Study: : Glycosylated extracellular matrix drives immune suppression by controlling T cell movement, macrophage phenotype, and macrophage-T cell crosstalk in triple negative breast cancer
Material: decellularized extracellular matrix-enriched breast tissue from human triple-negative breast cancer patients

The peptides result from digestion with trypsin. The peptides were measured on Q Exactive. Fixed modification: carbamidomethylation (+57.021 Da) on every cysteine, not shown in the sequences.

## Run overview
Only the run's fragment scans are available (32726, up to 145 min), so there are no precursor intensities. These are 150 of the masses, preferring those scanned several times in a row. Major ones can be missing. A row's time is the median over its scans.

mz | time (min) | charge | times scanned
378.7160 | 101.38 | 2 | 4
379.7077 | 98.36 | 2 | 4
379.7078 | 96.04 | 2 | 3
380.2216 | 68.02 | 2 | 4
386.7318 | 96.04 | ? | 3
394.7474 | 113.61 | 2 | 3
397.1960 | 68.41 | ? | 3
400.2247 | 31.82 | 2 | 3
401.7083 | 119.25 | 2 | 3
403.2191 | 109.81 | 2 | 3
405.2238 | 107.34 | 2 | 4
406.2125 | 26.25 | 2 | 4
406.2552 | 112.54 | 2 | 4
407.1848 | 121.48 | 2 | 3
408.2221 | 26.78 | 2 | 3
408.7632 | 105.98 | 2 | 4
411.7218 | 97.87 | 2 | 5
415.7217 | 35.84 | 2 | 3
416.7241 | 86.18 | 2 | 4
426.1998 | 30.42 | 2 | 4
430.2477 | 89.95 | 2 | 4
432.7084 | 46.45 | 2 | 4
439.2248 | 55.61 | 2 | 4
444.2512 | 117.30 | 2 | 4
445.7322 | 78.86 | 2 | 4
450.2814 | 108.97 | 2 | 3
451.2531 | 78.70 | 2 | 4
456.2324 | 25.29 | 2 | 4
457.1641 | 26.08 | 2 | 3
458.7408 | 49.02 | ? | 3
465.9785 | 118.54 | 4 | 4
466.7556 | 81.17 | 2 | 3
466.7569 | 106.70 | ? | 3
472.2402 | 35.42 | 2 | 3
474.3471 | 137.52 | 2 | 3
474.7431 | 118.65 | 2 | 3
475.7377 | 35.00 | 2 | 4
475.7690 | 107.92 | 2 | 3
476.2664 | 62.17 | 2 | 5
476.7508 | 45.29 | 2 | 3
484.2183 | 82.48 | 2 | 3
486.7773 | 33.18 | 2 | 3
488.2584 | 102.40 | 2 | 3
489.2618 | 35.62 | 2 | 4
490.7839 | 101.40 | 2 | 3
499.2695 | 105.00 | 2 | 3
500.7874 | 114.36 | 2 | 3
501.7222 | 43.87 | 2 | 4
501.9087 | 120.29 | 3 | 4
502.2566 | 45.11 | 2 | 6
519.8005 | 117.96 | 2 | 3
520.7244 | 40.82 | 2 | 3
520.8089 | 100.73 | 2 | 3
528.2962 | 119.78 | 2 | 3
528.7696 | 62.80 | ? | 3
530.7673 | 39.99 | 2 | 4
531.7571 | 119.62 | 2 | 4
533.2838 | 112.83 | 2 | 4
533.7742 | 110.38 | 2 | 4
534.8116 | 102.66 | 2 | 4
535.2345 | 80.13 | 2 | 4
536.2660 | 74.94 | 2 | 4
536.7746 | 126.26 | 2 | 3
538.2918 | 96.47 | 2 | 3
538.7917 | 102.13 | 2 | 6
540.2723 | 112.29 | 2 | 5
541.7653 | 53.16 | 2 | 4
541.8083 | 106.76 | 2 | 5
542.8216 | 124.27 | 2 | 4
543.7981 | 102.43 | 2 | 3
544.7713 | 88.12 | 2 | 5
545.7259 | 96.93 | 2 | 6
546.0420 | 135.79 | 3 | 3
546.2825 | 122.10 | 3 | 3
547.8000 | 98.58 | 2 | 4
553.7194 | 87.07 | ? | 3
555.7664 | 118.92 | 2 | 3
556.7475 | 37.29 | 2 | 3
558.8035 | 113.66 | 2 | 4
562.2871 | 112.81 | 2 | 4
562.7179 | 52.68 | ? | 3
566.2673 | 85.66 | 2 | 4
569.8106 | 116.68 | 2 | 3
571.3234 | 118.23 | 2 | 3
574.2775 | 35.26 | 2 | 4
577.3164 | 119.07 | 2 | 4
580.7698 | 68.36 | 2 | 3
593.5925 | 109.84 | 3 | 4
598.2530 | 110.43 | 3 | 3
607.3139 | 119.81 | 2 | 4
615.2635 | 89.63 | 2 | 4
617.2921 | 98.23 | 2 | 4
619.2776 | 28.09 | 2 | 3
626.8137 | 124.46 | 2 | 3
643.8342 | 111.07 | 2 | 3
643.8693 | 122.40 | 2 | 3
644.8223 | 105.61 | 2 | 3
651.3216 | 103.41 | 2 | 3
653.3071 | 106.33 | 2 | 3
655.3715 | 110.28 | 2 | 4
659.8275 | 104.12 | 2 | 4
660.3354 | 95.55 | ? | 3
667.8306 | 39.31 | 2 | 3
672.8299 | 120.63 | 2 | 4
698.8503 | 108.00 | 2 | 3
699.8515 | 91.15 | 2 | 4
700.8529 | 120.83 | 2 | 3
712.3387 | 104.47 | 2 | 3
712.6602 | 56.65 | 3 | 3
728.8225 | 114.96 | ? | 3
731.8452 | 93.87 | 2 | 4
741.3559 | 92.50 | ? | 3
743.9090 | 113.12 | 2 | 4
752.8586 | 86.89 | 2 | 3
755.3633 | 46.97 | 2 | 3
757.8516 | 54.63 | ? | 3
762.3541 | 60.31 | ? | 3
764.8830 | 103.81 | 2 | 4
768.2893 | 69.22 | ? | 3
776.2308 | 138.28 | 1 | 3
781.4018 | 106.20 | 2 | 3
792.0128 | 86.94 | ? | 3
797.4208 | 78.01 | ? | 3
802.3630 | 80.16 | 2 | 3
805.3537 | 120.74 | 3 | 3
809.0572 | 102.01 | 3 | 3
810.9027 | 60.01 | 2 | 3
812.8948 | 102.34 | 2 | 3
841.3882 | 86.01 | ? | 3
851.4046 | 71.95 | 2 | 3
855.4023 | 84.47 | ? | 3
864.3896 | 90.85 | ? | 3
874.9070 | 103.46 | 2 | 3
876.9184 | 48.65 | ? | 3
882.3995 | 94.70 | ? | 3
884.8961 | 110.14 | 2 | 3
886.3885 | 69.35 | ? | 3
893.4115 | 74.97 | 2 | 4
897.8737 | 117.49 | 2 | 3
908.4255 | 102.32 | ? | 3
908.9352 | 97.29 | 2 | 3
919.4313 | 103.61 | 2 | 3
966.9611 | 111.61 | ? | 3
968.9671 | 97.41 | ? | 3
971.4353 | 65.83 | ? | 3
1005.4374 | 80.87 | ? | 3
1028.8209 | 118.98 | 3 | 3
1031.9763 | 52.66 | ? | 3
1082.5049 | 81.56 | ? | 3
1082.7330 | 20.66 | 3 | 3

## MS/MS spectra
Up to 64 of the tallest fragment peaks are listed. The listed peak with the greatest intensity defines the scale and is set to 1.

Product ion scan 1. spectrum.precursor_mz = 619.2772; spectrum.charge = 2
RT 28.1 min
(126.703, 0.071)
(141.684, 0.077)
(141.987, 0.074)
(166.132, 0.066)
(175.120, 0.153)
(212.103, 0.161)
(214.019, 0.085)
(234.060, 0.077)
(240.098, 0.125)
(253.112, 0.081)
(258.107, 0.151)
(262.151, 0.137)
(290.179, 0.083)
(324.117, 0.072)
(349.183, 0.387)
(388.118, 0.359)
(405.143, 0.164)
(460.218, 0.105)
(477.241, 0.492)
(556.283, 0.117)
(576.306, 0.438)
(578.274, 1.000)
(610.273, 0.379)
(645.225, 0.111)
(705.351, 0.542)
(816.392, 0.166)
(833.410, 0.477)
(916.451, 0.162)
Candidates:
1. QEM[Oxidation]QEVQSSR: 0.99
Annotated peaks:
y6: 705.35
y4: 477.24
y7: 833.41
y5: 576.31
y3: 349.18
parent-H2O++: 610.27
b3-NH3: 388.12
y7-NH3: 816.39
b3: 405.14
y8-CH4SO: 916.45
y1: 175.12
b2: 258.11
y2: 262.15
b2-H2O: 240.10
b5-NH3: 645.23
y4-NH3: 460.22

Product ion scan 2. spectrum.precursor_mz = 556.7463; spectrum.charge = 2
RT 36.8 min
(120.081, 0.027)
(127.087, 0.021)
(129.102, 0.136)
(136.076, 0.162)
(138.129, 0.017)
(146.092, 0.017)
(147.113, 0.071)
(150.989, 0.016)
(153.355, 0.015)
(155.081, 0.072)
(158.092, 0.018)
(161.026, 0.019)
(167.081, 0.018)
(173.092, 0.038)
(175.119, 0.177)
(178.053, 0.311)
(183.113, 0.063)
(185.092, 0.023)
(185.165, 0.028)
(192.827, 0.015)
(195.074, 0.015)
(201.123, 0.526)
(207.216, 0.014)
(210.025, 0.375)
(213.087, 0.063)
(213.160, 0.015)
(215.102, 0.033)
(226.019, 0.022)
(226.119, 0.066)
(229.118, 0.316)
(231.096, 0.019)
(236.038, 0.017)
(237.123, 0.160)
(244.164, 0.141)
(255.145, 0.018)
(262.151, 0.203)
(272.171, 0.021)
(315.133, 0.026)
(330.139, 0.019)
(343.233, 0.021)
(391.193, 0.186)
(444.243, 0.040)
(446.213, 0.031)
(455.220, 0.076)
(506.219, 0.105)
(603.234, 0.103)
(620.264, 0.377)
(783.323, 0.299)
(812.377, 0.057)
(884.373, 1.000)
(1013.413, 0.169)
Candidates:
1. VETYNDESR: 0.99
Annotated peaks:
y7: 884.37
a2: 201.12
y5: 620.26
b2: 229.12
y6: 783.32
y2: 262.15
y3: 391.19
y1: 175.12
y8: 1013.41
imm Y: 136.08
y4: 506.22
y5-NH3: 603.23
int ET-H2O: 213.09
int ET: 231.10
y1-NH3: 158.09

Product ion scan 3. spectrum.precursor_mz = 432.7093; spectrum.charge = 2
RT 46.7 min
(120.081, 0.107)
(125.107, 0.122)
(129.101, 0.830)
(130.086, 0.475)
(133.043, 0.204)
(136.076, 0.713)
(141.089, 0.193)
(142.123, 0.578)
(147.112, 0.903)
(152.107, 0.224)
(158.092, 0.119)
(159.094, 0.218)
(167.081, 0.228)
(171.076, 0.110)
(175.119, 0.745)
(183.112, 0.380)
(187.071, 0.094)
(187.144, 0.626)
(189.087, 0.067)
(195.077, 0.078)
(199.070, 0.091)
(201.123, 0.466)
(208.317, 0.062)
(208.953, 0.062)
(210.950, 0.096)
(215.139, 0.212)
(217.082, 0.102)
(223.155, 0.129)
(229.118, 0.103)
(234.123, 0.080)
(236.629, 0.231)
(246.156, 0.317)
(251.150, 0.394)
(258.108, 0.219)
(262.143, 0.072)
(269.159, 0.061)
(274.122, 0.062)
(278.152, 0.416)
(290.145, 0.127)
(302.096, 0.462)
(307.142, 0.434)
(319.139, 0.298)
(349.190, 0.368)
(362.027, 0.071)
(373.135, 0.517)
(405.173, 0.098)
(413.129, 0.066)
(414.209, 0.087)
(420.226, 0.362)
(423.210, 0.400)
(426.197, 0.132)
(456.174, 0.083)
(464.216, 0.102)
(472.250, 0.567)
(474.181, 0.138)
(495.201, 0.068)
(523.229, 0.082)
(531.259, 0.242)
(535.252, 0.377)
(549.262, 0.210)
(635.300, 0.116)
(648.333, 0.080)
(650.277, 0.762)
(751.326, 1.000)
Candidates:
1. LTDADAMK: 0.99
Annotated peaks:
y7: 751.33
y1: 147.11
y1-H2O: 129.10
y6: 650.28
a2: 187.14
int DADA: 373.14
y1-NH3: 130.09
int DAD: 302.10
y2: 278.15
y5: 535.25
y3: 349.19
int ADA: 258.11
b2: 215.14
y4: 464.22

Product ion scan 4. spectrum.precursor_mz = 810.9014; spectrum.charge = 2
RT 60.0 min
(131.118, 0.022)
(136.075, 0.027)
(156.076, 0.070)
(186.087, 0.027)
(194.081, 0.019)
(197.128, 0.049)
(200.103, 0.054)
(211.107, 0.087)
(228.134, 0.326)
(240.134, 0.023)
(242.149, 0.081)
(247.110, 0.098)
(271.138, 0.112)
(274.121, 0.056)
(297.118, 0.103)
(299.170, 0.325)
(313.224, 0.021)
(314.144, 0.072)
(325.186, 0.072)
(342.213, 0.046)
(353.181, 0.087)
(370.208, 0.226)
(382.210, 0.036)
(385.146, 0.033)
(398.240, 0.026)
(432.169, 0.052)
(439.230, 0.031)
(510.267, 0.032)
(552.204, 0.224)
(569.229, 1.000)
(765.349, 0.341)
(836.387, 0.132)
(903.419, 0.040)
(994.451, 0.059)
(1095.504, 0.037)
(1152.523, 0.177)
Candidates:
1. VQAAVGTSAAPVPSDNH: 0.99
Annotated peaks:
y5: 569.23
y7: 765.35
b2: 228.13
b3: 299.17
b4: 370.21
y5-NH3: 552.20
y12: 1152.52
y8: 836.39
int QAA: 271.14
b2-NH3: 211.11
b4-NH3: 353.18
int AAV: 242.15
y1: 156.08
y10: 994.45
int QA: 200.10
int PV: 197.13
a4: 342.21
y11: 1095.50
y3: 385.15
int AAP: 240.13

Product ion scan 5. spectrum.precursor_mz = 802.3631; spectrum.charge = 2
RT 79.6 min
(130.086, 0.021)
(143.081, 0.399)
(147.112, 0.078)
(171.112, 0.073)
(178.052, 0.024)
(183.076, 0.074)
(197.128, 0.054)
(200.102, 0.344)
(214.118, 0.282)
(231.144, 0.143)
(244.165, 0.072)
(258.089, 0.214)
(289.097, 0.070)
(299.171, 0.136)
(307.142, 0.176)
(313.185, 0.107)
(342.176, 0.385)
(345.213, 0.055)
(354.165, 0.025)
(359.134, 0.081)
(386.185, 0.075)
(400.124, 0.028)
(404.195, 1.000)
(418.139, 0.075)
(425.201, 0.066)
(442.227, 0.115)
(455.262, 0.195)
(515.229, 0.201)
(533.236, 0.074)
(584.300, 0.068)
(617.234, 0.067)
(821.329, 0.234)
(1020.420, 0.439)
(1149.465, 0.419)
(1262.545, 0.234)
Candidates:
1. [Carbamyl]-VAQLEAQCQEPCK: 0.90
Annotated peaks:
y3: 404.20
y8: 1020.42
y9: 1149.47
b1: 143.08
b3: 342.18
int AQ: 200.10
b2: 214.12
y10: 1262.55
y6: 821.33
int PC: 258.09
y4-H2O: 515.23
b4: 455.26
y2: 307.14
int AQLE: 442.23
int AQL: 313.19
y1: 147.11
y3-H2O: 386.19
int CQE: 418.14
y4: 533.24
int QC: 289.10
b5: 584.30
y1-NH3: 130.09

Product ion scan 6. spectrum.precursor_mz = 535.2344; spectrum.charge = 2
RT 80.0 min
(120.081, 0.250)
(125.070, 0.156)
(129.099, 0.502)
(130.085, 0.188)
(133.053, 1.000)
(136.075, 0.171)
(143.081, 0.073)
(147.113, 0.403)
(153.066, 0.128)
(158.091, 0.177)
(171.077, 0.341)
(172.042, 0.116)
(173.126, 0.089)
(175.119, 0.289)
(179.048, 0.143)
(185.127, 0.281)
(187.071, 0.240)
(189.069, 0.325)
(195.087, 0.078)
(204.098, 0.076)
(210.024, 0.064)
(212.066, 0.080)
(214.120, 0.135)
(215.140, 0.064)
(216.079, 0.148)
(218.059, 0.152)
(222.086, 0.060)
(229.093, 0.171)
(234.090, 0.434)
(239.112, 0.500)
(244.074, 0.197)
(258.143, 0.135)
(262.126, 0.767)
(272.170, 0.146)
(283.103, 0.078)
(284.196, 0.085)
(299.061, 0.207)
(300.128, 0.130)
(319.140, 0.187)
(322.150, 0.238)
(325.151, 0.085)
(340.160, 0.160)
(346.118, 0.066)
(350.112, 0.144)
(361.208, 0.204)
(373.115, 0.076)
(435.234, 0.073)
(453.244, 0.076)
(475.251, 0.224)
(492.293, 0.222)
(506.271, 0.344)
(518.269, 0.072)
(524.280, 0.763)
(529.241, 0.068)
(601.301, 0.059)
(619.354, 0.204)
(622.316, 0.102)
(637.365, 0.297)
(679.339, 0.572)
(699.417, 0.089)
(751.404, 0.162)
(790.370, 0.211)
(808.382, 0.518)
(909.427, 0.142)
Candidates:
1. CTEGFNVDK: 0.99
Annotated peaks:
y6: 679.34
y7: 808.38
a2: 234.09
y1: 147.11
imm F: 120.08
y4: 475.25
y7-H2O: 790.37
y3: 361.21
b2-H2O: 244.07
y1-NH3: 130.09
int GFN: 319.14
y8: 909.43
y5: 622.32
b3-H2O: 373.12

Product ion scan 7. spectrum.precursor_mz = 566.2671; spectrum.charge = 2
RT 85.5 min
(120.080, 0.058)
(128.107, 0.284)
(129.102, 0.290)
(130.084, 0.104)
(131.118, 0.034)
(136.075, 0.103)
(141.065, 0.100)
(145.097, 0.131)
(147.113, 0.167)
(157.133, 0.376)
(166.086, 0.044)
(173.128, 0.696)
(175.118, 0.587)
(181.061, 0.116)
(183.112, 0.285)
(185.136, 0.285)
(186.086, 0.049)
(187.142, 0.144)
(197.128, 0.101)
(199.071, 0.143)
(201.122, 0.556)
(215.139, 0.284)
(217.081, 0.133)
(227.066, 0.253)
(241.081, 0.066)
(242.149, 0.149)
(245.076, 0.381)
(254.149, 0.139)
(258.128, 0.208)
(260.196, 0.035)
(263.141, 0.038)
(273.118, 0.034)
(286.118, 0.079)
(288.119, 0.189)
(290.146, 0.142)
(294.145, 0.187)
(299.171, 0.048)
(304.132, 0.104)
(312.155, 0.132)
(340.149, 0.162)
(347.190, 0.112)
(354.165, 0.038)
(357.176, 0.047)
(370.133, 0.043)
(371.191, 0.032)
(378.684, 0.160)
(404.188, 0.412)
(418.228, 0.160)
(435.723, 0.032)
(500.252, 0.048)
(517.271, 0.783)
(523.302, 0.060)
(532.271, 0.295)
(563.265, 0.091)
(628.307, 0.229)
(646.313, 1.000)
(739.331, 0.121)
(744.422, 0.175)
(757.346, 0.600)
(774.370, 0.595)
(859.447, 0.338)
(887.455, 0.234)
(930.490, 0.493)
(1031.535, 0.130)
Candidates:
1. EDLQELNDR: 0.99
Annotated peaks:
y5: 646.31
y4: 517.27
y6-NH3: 757.35
y6: 774.37
y1: 175.12
y3: 404.19
b2: 245.08
b2-H2O: 227.07
y7: 887.46
y5-H2O: 628.31
b3-H2O: 340.15
y6-H2O++: 378.68
int LQ: 242.15
y2: 290.15
a2: 217.08
int DLQ: 357.18
y2-NH3: 273.12
int LQE: 371.19
y7-NH3++: 435.72
Further peaks fit a co-eluting peptide: VTADVINAAEK, 2+, precursor 565.81. Ions: y1 147.11, b2 201.12, y3 347.19, y4 418.23, y5 532.27, y7 744.42, y8 859.45, y9 930.49, y10 1031.54

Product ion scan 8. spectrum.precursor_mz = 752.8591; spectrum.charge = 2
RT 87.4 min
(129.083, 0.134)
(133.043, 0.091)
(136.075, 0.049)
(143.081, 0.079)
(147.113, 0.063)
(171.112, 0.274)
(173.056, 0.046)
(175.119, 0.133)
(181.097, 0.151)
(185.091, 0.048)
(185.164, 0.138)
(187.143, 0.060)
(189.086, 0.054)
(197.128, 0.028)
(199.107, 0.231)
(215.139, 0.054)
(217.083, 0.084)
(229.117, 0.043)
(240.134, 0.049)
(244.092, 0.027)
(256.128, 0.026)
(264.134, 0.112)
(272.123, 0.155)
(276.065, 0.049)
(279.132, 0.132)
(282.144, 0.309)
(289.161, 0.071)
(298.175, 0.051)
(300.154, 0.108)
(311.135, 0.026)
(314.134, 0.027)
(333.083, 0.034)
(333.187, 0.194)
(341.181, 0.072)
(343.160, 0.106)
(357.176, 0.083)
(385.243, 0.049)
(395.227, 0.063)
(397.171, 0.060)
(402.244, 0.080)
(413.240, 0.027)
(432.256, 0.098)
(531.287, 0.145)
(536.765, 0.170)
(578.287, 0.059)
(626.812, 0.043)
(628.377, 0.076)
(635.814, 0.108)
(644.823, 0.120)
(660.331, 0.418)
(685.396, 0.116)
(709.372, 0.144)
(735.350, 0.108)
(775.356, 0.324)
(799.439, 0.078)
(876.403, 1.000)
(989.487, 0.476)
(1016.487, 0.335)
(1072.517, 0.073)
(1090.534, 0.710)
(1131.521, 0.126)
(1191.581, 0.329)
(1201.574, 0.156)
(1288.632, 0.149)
Candidates:
1. TDPTTLTDEEINR: 0.99
Annotated peaks:
y7: 876.40
y9: 1090.53
y8: 989.49
y5: 660.33
y10: 1191.58
y6: 775.36
int PTT-H2O: 282.14
int PT-CO: 171.11
int PT: 199.11
y9-H2O++: 536.77
int PT-H2O: 181.10
y11: 1288.63
y4: 531.29
y1: 175.12
y11++: 644.82
int PTT: 300.15
y11-H2O++: 635.81
b2: 217.08
int EIN: 357.18
y3: 402.24
y9-H2O: 1072.52
y2: 289.16
int TL-CO: 187.14
b4-H2O: 397.17
int TL: 215.14
a2: 189.09
int TL-H2O: 197.13
b3: 314.13
int PTTL: 413.24

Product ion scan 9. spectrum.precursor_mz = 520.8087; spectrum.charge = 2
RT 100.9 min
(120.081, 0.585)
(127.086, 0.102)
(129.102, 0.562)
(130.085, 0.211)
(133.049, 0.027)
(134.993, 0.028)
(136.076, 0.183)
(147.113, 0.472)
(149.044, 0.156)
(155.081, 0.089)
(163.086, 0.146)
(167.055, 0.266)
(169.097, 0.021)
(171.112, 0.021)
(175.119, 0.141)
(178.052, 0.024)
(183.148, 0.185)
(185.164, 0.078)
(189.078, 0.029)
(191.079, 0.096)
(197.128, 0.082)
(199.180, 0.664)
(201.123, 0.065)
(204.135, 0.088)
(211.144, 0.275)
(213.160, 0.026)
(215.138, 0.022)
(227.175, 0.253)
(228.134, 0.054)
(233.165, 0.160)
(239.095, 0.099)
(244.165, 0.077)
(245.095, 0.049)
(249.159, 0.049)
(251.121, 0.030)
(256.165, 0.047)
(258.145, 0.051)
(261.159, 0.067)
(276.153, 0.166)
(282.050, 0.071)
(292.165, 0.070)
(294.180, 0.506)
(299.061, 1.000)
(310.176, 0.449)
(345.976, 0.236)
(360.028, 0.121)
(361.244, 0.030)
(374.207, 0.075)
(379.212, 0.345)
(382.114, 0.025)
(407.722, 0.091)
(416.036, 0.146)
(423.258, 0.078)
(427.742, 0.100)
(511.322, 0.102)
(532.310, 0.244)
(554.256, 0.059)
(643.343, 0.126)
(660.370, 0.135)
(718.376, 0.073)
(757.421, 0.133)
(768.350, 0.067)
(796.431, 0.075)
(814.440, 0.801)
Candidates:
1. ILGPQGNTIK: 0.99
Annotated peaks:
y8: 814.44
a2: 199.18
y1-H2O: 129.10
y1: 147.11
y7++: 379.21
b2: 227.18
y5: 532.31
y1-NH3: 130.09
y6: 660.37
y7: 757.42
y6-NH3: 643.34
y8++: 407.72
y8-H2O: 796.43
y5-NH3++: 258.15
y3: 361.24

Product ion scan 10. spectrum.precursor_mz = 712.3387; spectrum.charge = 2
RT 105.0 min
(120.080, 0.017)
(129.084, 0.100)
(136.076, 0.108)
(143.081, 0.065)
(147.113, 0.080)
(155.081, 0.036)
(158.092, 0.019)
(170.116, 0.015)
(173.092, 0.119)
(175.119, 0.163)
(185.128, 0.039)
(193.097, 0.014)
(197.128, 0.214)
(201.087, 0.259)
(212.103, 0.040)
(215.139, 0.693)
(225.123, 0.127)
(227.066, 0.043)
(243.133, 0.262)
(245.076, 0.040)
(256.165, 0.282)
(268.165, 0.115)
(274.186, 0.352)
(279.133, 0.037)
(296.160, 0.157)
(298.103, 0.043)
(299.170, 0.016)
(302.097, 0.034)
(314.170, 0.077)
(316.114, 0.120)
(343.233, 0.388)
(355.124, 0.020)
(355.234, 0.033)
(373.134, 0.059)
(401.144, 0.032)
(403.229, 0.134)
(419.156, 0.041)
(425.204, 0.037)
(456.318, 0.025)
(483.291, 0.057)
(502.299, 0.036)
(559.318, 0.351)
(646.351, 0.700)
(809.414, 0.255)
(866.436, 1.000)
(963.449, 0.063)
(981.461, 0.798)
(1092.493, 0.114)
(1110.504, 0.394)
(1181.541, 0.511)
Candidates:
1. ELAEDGYSGVEVR: 0.99
Annotated peaks:
y8: 866.44
y9: 981.46
y6: 646.35
a2: 215.14
y11: 1181.54
y10: 1110.50
y2: 274.19
y5: 559.32
b2: 243.13
int AE: 201.09
y7: 809.41
y1: 175.12
b3-H2O: 296.16
y3: 403.23
b2-H2O: 225.12
int AED: 316.11
int AE-CO: 173.09
y10-H2O: 1092.49
imm Y: 136.08
b3: 314.17
y9-H2O: 963.45
int AEDG: 373.13
int AED-H2O: 298.10
int ED-H2O: 227.07
int ED: 245.08
int LA: 185.13
b4-H2O: 425.20
y4: 502.30
int EDG: 302.10
y1-NH3: 158.09

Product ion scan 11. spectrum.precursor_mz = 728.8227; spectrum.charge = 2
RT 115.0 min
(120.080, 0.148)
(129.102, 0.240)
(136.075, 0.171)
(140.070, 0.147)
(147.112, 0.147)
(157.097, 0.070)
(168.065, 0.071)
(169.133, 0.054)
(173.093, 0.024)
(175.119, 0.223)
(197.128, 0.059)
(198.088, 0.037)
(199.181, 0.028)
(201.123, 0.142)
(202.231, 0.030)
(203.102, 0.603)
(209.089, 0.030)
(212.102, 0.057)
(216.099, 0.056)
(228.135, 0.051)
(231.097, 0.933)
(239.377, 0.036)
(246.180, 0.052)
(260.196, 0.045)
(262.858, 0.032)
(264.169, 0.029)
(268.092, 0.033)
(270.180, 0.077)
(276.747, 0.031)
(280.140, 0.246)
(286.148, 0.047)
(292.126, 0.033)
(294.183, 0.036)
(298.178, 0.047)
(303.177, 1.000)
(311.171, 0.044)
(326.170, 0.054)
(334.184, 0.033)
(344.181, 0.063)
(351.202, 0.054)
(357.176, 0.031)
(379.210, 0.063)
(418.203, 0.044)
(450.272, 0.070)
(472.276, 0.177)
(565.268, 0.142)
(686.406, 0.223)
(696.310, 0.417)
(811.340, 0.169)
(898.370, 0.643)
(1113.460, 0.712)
Candidates:
1. TELSQSDMFDQR: 0.99
Annotated peaks:
y2: 303.18
b2: 231.10
y9: 1113.46
y7: 898.37
a2: 203.10
y5: 696.31
y1: 175.12
y6: 811.34
imm F: 120.08
int LS: 201.12
y4: 565.27
b3: 344.18
int SQ: 216.10
b3-H2O: 326.17
y2-NH3: 286.15
y3: 418.20
int SQ-H2O: 198.09

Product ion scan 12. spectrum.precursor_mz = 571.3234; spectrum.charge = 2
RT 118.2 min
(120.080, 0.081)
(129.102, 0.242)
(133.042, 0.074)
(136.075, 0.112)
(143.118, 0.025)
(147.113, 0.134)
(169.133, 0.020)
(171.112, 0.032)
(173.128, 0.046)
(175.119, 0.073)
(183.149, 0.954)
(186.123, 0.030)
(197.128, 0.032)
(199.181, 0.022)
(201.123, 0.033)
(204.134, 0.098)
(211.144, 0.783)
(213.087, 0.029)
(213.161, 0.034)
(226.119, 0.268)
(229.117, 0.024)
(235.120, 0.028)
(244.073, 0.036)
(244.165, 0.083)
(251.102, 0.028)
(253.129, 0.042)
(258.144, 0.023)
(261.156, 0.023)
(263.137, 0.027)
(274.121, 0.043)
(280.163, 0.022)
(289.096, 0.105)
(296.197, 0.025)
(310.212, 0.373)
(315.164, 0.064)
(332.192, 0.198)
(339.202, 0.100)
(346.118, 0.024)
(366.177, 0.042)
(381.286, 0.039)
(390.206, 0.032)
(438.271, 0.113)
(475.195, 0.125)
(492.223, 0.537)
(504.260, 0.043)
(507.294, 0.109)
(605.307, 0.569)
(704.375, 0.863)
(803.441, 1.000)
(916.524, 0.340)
Candidates:
1. GAPLVVICQGK: 0.99
Annotated peaks:
y7: 803.44
int PL-CO: 183.15
y6: 704.38
int PL: 211.14
y5: 605.31
y4: 492.22
int PLV: 310.21
y8: 916.52
b3: 226.12
y1-H2O: 129.10
y3: 332.19
y1: 147.11
y4-NH3: 475.20
b5: 438.27
y9++: 507.29
int CQ: 289.10
b4: 339.20
y2: 204.13
imm C(cam): 133.04
y3-NH3: 315.16
int IC: 274.12
int LV: 213.16
y2-H2O: 186.12
int CQG: 346.12

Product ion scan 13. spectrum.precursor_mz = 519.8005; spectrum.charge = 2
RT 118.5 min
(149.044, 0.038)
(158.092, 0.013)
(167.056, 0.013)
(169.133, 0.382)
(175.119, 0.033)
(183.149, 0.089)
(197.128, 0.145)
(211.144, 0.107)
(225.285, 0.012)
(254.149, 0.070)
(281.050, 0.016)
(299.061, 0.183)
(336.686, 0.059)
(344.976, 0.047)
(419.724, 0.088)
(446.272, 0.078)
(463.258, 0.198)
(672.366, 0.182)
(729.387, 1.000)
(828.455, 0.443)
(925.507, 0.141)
Candidates:
1. IPVGPETLGR: 0.99
Annotated peaks:
y7: 729.39
y8: 828.46
int PV-CO: 169.13
y9++: 463.26
y6: 672.37
int PV: 197.13
y9: 925.51
b2: 211.14
a2: 183.15
y4: 446.27
int PVG: 254.15
y6++: 336.69
y1: 175.12
y1-NH3: 158.09

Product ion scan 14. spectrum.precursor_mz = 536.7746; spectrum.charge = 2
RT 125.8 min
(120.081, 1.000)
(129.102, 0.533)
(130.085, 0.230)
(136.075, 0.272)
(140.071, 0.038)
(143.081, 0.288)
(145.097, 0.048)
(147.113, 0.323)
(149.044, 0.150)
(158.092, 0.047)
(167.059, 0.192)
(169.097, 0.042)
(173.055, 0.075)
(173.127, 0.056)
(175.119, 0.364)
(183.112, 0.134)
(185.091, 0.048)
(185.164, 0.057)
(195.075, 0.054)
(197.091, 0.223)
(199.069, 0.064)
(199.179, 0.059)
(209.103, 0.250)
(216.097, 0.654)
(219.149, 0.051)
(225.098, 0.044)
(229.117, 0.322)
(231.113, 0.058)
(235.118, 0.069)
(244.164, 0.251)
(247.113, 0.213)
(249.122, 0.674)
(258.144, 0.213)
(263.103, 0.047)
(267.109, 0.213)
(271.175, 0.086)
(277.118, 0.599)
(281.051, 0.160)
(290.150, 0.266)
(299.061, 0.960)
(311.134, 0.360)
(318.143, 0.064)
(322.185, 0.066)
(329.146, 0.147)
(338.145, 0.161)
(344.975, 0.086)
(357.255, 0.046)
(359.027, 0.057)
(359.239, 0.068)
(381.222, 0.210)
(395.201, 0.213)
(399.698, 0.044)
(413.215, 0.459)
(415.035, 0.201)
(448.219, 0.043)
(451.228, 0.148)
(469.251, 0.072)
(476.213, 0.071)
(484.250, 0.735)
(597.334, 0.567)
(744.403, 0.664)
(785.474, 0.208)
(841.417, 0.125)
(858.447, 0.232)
Candidates:
1. [Acetyl]-ATNFLAHEK: 0.99
Annotated peaks:
imm F: 120.08
y4: 484.25
y6: 744.40
y5: 597.33
y1-H2O: 129.10
y3: 413.22
b3-H2O: 311.13
y1: 147.11
y7: 858.45
y1-NH3: 130.09
b2-H2O: 197.09
y3-H2O: 395.20
y2-H2O: 258.14
int AHE: 338.15
int LAHE: 451.23
b3: 329.15
y7-NH3: 841.42
b4: 476.21
int LAH: 322.19
a4: 448.22

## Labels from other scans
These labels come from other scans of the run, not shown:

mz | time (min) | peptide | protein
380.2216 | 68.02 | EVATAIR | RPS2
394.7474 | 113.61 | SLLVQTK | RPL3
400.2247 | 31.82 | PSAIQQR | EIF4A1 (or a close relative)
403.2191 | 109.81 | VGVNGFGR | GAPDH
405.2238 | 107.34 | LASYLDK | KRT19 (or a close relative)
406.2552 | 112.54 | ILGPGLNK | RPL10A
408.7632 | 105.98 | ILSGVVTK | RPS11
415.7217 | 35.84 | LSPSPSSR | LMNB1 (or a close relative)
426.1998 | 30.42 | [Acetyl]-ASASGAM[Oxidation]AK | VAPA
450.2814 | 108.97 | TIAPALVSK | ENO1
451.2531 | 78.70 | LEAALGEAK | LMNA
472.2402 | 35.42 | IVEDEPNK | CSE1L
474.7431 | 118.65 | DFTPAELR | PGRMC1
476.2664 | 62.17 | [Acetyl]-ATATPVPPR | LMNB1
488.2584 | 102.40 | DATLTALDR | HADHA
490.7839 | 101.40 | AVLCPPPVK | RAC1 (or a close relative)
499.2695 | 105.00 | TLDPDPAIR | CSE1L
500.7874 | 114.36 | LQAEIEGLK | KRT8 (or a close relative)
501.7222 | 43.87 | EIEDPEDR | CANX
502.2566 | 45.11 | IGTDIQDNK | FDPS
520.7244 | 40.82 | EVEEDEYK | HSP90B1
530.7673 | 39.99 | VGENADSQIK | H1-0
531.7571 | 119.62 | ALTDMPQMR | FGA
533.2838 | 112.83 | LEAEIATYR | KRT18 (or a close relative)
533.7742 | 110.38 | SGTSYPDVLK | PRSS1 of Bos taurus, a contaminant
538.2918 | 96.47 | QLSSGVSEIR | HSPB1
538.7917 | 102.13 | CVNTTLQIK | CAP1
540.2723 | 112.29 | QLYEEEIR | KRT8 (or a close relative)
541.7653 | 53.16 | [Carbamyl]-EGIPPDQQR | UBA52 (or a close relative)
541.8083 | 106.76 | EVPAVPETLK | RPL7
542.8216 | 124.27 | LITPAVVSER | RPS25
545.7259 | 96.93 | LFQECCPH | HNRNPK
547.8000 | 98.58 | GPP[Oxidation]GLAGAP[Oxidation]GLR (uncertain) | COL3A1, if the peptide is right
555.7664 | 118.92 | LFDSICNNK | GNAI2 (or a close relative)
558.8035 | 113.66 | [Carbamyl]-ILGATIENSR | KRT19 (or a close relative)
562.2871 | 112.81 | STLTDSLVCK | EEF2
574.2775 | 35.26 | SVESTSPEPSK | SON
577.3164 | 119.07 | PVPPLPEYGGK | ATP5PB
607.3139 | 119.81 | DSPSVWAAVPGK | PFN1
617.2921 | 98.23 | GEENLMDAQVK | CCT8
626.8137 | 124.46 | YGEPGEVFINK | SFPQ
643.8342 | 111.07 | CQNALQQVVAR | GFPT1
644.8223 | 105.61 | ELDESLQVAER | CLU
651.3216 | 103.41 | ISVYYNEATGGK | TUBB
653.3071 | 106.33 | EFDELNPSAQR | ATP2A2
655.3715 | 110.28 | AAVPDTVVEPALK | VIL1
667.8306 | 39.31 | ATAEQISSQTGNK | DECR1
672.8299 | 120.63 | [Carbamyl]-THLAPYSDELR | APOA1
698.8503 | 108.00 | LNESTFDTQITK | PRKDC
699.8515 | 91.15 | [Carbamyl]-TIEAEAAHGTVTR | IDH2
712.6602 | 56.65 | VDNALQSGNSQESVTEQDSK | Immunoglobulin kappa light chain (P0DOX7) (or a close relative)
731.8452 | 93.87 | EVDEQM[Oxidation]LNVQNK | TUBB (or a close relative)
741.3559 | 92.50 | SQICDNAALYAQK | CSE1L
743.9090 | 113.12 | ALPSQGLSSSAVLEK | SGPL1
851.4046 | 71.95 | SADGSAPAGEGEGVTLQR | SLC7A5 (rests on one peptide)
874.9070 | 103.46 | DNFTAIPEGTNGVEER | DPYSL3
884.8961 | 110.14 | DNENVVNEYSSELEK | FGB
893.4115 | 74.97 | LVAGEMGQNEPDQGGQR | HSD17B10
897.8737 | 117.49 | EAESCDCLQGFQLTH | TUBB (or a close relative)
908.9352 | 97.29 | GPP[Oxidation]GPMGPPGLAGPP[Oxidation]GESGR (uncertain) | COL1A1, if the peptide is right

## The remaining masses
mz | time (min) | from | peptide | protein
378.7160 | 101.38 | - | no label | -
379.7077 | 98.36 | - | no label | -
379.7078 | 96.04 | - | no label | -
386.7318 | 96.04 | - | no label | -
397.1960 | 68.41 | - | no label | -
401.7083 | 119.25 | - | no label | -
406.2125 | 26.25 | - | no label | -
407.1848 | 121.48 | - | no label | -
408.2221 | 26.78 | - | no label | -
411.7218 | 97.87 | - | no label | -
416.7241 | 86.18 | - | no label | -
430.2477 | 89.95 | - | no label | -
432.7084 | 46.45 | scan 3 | LTDADAMK | ATP5F1A
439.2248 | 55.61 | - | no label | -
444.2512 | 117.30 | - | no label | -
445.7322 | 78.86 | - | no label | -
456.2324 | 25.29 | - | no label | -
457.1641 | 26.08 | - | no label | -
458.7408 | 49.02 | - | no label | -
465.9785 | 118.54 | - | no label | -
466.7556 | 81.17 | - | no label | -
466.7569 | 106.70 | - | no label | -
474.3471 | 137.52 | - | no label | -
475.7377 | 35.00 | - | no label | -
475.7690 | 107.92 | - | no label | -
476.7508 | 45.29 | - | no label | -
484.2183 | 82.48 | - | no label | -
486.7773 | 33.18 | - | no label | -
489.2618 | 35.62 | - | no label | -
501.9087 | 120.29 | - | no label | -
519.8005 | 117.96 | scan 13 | IPVGPETLGR | ATP5F1B
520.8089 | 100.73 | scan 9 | ILGPQGNTIK | KHDRBS1
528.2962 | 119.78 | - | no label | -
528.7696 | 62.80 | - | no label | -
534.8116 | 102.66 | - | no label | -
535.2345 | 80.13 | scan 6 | CTEGFNVDK | VTN
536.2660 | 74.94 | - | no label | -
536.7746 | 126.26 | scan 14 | [Acetyl]-ATNFLAHEK | EEF1D
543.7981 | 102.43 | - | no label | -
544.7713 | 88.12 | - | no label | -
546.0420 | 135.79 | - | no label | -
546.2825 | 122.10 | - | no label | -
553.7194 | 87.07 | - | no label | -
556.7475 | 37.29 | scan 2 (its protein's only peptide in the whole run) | VETYNDESR | RPA1 (rests on one peptide)
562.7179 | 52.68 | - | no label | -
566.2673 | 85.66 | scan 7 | EDLQELNDR | LMNA
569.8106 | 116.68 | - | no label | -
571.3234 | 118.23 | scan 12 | GAPLVVICQGK | DPYSL3
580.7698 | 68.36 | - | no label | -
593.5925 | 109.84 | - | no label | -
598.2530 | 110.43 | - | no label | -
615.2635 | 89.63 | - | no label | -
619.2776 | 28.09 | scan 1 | QEM[Oxidation]QEVQSSR | HNRNPA2B1
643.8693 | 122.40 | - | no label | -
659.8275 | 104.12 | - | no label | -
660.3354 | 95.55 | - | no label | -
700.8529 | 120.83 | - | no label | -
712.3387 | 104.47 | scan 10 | ELAEDGYSGVEVR | RPS3
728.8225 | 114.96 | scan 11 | TELSQSDMFDQR | ETF1
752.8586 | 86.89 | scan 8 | TDPTTLTDEEINR | MTHFD1
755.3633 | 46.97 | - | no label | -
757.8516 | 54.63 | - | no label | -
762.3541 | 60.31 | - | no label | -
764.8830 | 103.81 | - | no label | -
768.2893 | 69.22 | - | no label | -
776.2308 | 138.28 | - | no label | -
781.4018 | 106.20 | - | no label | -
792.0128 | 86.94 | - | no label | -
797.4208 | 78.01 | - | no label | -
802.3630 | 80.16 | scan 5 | [Carbamyl]-VAQLEAQCQEPCK | FGG
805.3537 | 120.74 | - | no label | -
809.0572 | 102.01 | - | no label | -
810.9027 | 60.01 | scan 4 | VQAAVGTSAAPVPSDNH | APOE
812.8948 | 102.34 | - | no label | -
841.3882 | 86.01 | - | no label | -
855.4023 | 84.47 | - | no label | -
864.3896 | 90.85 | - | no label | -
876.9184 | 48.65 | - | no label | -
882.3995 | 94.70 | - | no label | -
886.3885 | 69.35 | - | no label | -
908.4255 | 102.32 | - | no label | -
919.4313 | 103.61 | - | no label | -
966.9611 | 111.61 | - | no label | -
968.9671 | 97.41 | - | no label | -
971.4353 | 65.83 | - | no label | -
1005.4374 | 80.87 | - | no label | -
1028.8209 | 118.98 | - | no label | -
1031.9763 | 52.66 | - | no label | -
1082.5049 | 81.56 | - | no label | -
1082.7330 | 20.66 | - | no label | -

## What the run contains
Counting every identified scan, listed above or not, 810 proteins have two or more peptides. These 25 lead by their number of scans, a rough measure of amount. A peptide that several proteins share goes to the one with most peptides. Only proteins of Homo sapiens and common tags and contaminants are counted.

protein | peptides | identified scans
Actin, cytoplasmic 2 (ACTG1, P63261) | 24 | 238
Endoplasmin (HSP90B1, P14625) | 30 | 184
Endoplasmic reticulum chaperone BiP (HSPA5, P11021) | 20 | 151
Tubulin beta chain (TUBB, P07437) | 14 | 150
Keratin, type II cytoskeletal 8 (KRT8, P05787) | 23 | 133
Histone H2B type 1-L (H2BC13, Q99880) (or a close relative) | 5 | 133
Heat shock protein HSP 90-beta (HSP90AB1, P08238) | 26 | 128
Calnexin (CANX, P27824) | 17 | 117
Elongation factor 1-alpha 1 (EEF1A1, P68104) (or a close relative) | 18 | 109
Fibrinogen gamma chain (FGG, P02679) | 14 | 102
Collagen alpha-1(I) chain (COL1A1, P02452) | 24 | 101
Fibrinogen beta chain (FGB, P02675) | 15 | 99
Tubulin alpha-1B chain (TUBA1B, P68363) (or a close relative) | 17 | 97
Albumin (ALB, P02768) | 20 | 91
Protein disulfide-isomerase A3 (PDIA3, P30101) | 12 | 91
Fibronectin (FN1, P02751) | 33 | 87
Prelamin-A/C (LMNA, P02545) | 24 | 87
Glyceraldehyde-3-phosphate dehydrogenase (GAPDH, P04406) | 15 | 85
Fibrinogen alpha chain (FGA, P02671) | 21 | 84
Keratin, type I cytoskeletal 18 (KRT18, P05783) | 16 | 84
14-3-3 protein theta (YWHAQ, P27348) | 11 | 82
Elongation factor 2 (EEF2, P13639) | 18 | 80
Phosphoglycerate kinase 1 (PGK1, P00558) | 16 | 80
60 kDa heat shock protein, mitochondrial (HSPD1, P10809) | 14 | 80
Serine protease 1 (PRSS1, P00760, Bos taurus), a common contaminant | 14 | 79